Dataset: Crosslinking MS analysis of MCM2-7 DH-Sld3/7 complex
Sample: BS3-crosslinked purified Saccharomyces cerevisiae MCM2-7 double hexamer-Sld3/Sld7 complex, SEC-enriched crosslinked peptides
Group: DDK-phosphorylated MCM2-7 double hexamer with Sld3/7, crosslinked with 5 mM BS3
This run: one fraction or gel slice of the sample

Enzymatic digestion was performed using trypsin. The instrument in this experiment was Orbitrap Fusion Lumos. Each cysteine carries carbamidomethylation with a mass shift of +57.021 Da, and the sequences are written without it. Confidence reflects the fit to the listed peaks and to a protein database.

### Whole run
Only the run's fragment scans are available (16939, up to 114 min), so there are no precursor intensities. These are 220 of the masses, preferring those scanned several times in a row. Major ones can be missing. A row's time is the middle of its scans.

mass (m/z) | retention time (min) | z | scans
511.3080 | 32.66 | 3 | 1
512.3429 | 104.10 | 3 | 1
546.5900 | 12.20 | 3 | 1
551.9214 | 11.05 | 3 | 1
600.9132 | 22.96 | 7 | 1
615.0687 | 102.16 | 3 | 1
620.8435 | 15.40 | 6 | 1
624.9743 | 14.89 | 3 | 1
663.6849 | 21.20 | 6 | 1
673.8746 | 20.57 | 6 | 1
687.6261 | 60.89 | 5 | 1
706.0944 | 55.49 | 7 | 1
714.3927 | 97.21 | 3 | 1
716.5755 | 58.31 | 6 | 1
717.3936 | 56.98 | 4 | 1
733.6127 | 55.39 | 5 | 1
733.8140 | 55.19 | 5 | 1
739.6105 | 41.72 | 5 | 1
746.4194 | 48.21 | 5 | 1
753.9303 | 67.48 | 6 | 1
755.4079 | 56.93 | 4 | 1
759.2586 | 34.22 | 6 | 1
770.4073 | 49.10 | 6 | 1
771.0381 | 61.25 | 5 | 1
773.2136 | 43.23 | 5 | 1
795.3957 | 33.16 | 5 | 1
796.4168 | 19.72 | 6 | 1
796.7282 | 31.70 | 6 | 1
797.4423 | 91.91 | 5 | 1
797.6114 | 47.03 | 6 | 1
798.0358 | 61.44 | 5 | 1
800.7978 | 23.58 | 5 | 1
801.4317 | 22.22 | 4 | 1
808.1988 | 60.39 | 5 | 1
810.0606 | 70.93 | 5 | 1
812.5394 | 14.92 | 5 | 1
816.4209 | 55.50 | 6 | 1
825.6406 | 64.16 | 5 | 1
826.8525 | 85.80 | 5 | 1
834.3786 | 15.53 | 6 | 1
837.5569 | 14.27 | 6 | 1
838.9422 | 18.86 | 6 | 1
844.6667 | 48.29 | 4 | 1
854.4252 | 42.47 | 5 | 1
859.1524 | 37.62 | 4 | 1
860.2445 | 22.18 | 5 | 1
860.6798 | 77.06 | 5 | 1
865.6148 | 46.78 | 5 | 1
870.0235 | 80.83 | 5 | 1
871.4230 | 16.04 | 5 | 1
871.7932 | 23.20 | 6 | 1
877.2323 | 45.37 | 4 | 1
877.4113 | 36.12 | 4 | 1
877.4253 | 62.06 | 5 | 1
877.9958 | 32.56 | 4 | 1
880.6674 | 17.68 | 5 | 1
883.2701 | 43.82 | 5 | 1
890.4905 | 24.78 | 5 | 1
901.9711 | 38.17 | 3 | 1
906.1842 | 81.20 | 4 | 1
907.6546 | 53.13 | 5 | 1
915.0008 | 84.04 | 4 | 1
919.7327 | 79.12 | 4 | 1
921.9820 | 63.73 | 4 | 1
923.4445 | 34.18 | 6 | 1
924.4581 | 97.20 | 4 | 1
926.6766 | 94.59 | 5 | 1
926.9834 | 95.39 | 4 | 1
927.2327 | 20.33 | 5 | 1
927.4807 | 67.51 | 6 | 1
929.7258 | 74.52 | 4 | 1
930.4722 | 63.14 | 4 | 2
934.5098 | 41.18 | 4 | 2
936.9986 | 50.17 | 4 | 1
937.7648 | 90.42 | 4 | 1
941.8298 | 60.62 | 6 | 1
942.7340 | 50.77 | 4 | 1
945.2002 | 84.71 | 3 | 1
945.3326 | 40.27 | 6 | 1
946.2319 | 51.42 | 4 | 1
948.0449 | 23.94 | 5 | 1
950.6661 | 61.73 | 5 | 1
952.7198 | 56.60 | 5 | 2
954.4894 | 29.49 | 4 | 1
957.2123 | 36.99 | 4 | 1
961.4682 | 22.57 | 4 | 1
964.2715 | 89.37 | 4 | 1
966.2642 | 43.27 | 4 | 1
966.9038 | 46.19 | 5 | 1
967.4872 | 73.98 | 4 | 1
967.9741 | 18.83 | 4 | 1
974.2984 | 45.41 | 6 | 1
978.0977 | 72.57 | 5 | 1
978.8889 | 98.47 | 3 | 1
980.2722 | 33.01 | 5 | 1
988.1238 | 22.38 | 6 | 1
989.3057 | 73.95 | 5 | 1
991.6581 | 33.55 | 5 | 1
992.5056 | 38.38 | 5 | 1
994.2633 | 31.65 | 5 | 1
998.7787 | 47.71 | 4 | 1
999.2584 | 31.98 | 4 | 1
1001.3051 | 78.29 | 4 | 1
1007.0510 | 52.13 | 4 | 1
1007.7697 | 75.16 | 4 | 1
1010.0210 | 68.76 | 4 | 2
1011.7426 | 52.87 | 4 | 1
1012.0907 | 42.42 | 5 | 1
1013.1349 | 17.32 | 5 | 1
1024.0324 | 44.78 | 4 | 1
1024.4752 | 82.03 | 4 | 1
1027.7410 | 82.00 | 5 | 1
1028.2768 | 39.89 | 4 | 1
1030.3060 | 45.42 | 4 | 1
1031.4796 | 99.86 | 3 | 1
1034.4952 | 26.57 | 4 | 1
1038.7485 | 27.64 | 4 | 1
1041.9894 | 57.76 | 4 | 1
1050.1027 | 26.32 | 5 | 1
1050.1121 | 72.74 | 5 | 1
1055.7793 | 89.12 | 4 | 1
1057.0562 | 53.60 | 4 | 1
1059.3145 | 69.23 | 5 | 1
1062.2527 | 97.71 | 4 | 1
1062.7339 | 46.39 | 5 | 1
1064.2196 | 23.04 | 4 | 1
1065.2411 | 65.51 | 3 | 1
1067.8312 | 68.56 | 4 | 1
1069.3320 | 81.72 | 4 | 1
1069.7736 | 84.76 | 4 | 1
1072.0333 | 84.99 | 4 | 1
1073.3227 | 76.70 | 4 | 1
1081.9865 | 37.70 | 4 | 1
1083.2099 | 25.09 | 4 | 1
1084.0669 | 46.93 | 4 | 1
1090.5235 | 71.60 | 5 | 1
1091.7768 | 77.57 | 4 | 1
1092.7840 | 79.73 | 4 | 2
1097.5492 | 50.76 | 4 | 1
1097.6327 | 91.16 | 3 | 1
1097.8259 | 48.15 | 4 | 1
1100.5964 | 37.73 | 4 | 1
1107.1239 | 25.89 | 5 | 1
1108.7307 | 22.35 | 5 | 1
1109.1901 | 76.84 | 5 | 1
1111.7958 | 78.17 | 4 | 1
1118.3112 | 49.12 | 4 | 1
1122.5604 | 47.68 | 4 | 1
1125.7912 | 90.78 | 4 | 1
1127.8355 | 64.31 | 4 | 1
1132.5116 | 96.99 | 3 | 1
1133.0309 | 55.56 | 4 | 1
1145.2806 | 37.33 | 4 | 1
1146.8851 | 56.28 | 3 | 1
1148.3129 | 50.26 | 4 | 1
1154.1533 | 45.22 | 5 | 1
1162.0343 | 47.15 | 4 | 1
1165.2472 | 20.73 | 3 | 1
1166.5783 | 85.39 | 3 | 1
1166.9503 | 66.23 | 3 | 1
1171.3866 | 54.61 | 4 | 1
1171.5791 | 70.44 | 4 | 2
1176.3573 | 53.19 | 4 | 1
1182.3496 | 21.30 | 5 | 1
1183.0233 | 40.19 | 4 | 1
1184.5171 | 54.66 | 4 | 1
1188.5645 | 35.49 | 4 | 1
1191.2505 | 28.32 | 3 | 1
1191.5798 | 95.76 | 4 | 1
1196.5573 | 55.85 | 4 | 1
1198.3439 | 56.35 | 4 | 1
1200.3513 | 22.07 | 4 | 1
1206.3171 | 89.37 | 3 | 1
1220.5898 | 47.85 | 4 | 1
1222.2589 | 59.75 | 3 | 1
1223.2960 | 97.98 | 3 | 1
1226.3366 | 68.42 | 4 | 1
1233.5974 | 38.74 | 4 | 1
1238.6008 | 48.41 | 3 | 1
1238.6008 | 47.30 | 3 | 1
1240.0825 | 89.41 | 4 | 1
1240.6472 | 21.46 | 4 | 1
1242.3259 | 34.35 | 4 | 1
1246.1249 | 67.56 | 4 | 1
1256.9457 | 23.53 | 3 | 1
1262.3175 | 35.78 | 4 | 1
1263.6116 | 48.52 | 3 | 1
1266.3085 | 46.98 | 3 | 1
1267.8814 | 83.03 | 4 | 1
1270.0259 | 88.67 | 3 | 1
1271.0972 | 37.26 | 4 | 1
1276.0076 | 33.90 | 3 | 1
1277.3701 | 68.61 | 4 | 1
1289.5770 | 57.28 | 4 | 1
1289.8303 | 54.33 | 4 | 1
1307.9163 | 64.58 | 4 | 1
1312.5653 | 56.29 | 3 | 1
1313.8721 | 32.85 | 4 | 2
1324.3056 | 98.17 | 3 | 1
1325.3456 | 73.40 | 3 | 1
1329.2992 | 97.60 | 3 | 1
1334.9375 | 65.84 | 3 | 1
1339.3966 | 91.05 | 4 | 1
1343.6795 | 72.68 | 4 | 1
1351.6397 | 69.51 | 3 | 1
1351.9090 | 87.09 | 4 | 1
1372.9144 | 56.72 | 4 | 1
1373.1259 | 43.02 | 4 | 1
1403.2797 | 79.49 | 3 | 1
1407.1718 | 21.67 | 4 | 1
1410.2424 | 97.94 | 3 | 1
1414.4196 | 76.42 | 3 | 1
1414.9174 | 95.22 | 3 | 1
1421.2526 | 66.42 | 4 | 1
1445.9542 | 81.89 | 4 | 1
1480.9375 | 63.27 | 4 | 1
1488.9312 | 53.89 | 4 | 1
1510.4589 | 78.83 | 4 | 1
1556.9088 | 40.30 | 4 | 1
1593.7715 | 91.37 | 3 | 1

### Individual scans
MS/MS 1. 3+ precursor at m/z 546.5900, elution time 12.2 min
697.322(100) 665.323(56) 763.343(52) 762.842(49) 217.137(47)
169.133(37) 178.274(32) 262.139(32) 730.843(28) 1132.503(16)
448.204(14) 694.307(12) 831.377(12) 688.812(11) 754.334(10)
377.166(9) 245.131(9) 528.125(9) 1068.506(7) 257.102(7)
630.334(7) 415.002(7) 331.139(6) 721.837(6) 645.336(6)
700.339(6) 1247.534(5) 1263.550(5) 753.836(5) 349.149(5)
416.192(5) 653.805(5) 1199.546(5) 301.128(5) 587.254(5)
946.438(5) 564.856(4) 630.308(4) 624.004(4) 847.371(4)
Assigned peaks: 262.139 (y2 +DK), 377.166 (y3 +D), 448.204 (y4 +A), 694.307 (y6 +M[Oxidation]V), 653.805 (y11 2+), 697.322 (y12 2+ +S), 762.842 (y13 2+ +M), 245.131 (b2 +IM), 831.377 (b7), 416.192 (b7 2+), 688.812 (b12 2+), 630.308 (y6-CH4SO), 665.323 (y12-CH4SO 2+), 730.843 (y13-CH4SO 2+), 753.836 (y13-H2O 2+), 754.334 (y13-NH3 2+), 217.137 (a2), 763.343 (y13 2+ isotope)
Best match: IMSDRNNLM[Oxidation]VADDK, confident
Protein: DNA replication licensing factor MCM3 (MCM3, P24279)

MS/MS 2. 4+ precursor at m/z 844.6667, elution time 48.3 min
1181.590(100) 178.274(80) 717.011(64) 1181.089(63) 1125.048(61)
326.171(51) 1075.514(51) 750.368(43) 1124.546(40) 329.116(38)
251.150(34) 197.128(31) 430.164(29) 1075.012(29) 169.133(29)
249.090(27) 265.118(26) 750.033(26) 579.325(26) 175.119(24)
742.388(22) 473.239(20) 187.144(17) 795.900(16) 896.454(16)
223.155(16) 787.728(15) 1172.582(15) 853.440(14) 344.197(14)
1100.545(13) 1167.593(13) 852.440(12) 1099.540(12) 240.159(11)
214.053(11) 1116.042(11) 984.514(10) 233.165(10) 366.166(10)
Assigned peaks: 329.116 (y2 +M[Oxidation]Y), 430.164 (y3 +T), 251.150 (b2 +HL), 579.325 (b5 +TNL), 742.388 (b6 +Y), 984.514 (b8 +LE), 1099.540 (b9 +D), 795.900 (b13 2+), 852.440 (b14 2+ +I), 1075.012 (b18 2+), 717.011 (b18 3+), 1124.546 (b19 2+ +V), 750.033 (b19 3+), 1181.089 (b20 2+ +L), 787.728 (b20 3+), 265.118 (y2-CH4SO), 366.166 (y3-CH4SO), 1116.042 (b19-NH3 2+), 1172.582 (b20-NH3 2+), 223.155 (a2), 169.133 (internal PV-CO), 197.128 (internal PV), 249.090 (internal TM[Oxidation]), 326.171 (internal PVE), 473.239 (internal PVEF), 750.368 (b19 3+ isotope), 1075.514 (b18 2+ isotope), 1100.545 (b9 isotope), 1125.048 (b19 2+ isotope), 1181.590 (b20 2+ isotope)
Best match: HLTNLYLEDKPEHISQDDVLPVEFLTM[Oxidation]Y, fairly confident
Protein: DNA replication licensing factor MCM4 (MCM4, P30665)

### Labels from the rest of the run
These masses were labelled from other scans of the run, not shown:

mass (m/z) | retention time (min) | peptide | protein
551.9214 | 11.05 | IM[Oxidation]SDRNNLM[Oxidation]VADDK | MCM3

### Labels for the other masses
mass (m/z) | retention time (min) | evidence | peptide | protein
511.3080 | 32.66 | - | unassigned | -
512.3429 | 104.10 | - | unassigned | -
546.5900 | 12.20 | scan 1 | IMSDRNNLM[Oxidation]VADDK | MCM3
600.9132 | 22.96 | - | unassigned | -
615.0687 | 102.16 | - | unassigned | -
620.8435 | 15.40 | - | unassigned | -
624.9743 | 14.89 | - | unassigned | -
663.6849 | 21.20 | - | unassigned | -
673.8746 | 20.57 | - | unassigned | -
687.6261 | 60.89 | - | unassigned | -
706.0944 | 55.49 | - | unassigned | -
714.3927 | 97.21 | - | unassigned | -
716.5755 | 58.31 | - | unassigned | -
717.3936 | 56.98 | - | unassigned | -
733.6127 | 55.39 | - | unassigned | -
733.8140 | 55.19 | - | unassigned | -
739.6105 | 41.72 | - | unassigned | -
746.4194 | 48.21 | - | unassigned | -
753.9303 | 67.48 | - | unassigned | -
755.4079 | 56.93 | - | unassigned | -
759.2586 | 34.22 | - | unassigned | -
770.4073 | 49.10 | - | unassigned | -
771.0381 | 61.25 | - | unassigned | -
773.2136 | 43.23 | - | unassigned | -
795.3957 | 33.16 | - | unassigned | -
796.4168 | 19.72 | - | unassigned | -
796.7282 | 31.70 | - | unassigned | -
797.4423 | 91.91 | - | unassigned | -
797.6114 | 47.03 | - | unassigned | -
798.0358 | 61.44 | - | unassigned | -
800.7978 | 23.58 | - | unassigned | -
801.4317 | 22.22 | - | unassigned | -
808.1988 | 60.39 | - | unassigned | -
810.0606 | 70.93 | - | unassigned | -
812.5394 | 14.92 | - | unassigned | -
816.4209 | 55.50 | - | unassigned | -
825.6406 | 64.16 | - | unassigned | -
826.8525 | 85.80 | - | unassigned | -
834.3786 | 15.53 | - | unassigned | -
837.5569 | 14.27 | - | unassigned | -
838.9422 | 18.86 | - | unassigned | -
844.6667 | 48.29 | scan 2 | HLTNLYLEDKPEHISQDDVLPVEFLTM[Oxidation]Y | MCM4
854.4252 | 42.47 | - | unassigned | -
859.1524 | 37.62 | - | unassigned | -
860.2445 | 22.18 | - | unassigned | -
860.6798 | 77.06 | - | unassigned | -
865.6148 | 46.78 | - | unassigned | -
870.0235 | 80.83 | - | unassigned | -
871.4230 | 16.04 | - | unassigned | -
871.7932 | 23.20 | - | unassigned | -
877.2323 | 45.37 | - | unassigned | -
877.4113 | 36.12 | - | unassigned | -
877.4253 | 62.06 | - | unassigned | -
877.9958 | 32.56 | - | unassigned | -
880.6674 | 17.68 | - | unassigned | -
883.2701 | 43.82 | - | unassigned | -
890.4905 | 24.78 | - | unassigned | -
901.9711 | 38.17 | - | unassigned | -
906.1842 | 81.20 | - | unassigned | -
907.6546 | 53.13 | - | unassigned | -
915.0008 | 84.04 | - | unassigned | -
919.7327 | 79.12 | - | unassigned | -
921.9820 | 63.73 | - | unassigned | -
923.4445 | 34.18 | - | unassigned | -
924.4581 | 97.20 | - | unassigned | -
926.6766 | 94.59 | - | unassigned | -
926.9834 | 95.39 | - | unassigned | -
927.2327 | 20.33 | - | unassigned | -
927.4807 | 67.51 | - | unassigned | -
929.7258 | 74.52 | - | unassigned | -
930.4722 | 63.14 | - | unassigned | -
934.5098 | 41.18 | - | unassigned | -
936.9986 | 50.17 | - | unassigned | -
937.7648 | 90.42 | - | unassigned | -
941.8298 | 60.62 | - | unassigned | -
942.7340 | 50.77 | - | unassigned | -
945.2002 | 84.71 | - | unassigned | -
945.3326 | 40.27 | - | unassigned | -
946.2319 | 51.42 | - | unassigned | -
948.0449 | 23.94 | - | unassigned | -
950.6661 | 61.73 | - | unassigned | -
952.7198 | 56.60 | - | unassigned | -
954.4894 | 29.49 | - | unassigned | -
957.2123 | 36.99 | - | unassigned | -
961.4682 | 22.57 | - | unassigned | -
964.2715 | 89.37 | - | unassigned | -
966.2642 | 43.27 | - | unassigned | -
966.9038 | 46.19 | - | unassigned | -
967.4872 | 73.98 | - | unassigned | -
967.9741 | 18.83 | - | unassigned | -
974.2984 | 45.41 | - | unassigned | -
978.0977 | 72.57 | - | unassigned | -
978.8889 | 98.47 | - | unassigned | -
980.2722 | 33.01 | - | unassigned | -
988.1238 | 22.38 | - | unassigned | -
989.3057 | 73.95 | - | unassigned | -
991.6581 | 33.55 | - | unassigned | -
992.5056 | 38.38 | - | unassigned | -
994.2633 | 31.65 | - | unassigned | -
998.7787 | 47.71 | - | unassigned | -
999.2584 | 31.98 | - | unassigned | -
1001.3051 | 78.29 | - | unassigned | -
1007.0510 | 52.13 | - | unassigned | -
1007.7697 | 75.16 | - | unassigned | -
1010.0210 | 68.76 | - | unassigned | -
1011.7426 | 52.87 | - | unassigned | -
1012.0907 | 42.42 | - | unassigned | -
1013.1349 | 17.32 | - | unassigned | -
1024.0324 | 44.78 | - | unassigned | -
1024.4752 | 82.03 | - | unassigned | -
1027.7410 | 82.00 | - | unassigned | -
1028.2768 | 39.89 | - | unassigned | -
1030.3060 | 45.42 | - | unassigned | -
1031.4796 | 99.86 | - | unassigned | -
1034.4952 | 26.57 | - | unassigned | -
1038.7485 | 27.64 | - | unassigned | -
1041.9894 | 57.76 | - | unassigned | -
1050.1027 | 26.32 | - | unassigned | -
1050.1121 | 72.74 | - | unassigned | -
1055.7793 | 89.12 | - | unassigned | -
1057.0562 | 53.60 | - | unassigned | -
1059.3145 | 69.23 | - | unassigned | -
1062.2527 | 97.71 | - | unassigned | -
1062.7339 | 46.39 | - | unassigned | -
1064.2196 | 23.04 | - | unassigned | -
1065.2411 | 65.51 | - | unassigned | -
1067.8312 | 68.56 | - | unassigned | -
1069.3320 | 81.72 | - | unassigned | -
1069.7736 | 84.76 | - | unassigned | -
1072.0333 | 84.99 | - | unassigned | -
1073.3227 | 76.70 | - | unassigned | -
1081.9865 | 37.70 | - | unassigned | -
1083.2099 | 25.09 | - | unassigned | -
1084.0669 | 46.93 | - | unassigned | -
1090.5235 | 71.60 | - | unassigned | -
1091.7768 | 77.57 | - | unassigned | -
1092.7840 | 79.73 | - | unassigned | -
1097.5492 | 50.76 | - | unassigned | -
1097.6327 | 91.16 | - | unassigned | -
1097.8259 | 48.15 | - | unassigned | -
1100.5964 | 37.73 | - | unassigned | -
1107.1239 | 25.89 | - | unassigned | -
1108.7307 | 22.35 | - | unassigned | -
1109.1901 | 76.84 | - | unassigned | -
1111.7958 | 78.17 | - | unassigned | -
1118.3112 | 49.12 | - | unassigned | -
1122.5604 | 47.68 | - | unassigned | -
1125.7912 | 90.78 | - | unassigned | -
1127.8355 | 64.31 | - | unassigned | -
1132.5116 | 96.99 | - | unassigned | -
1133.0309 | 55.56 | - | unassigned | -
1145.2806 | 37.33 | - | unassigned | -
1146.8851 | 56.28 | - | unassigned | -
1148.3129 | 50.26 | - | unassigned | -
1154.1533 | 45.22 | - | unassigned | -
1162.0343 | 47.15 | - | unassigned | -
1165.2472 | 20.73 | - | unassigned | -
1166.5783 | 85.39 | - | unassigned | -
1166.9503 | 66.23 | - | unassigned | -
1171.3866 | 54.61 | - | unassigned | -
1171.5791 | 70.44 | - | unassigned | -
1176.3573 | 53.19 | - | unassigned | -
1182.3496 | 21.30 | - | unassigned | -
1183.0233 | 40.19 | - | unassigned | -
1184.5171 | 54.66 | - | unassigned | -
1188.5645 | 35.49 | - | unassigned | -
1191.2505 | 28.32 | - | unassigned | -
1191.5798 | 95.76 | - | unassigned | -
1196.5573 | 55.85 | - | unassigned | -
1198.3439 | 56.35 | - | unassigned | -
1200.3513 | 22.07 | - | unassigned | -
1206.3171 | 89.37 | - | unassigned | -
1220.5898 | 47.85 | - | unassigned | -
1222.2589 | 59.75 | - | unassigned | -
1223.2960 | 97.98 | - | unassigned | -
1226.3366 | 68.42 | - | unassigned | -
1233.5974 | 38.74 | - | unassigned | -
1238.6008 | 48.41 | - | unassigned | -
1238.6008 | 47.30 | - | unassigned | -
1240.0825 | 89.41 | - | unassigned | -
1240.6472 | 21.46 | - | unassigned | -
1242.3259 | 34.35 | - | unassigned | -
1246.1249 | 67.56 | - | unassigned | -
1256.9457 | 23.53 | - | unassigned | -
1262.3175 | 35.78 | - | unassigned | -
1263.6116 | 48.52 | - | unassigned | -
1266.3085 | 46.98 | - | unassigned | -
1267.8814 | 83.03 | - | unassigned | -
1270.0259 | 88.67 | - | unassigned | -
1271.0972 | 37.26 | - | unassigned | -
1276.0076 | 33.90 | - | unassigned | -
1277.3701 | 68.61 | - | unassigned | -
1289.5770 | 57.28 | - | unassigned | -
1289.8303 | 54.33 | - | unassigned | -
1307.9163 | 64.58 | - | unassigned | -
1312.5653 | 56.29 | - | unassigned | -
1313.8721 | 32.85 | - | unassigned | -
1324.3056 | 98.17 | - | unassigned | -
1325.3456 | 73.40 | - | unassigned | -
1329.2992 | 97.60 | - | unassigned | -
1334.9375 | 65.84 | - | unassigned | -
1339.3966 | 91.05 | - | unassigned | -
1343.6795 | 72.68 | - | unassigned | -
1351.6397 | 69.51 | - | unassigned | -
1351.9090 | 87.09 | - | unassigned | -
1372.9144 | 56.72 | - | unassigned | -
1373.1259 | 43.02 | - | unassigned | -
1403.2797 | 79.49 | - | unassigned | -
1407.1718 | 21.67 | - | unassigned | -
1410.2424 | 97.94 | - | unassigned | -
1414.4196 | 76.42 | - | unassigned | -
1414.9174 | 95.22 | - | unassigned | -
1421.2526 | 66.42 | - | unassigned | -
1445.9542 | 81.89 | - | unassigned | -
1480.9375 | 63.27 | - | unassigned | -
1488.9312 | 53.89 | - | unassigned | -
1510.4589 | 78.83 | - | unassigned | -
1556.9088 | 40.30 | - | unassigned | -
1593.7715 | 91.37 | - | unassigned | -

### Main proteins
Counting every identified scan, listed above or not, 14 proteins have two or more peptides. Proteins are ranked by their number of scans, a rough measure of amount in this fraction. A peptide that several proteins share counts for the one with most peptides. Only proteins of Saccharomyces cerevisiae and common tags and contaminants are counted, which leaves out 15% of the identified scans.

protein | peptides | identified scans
DNA replication licensing factor MCM7 (MCM7, P38132) | 23 | 146
DNA replication licensing factor MCM3 (MCM3, P24279) | 33 | 80
DNA replication licensing factor MCM6 (MCM6, P53091) | 31 | 74
DNA replication licensing factor MCM2 (MCM2, P29469) | 20 | 72
DNA replication licensing factor MCM4 (MCM4, P30665) | 28 | 61
DNA replication regulator SLD3 (SLD3, P53135) | 14 | 36
Minichromosome maintenance protein 5 (MCM5, P29496) | 17 | 28
Cell division control protein 45 (CDC45, Q08032) | 14 | 28
Albumin (ALB, P02769, Bos taurus), a common contaminant | 9 | 10
Protease 1 (P15636, Achromobacter lyticus), a common contaminant | 7 | 10
Mitochondrial morphogenesis protein SLD7 (SLD7, Q08457) | 5 | 6
Cell division control protein 48 (CDC48, P25694) | 3 | 3
Multifunctional protein URA2 (URA2, P07259) | 2 | 3
Elongation factor 1-alpha (TEF1, P02994) | 2 | 2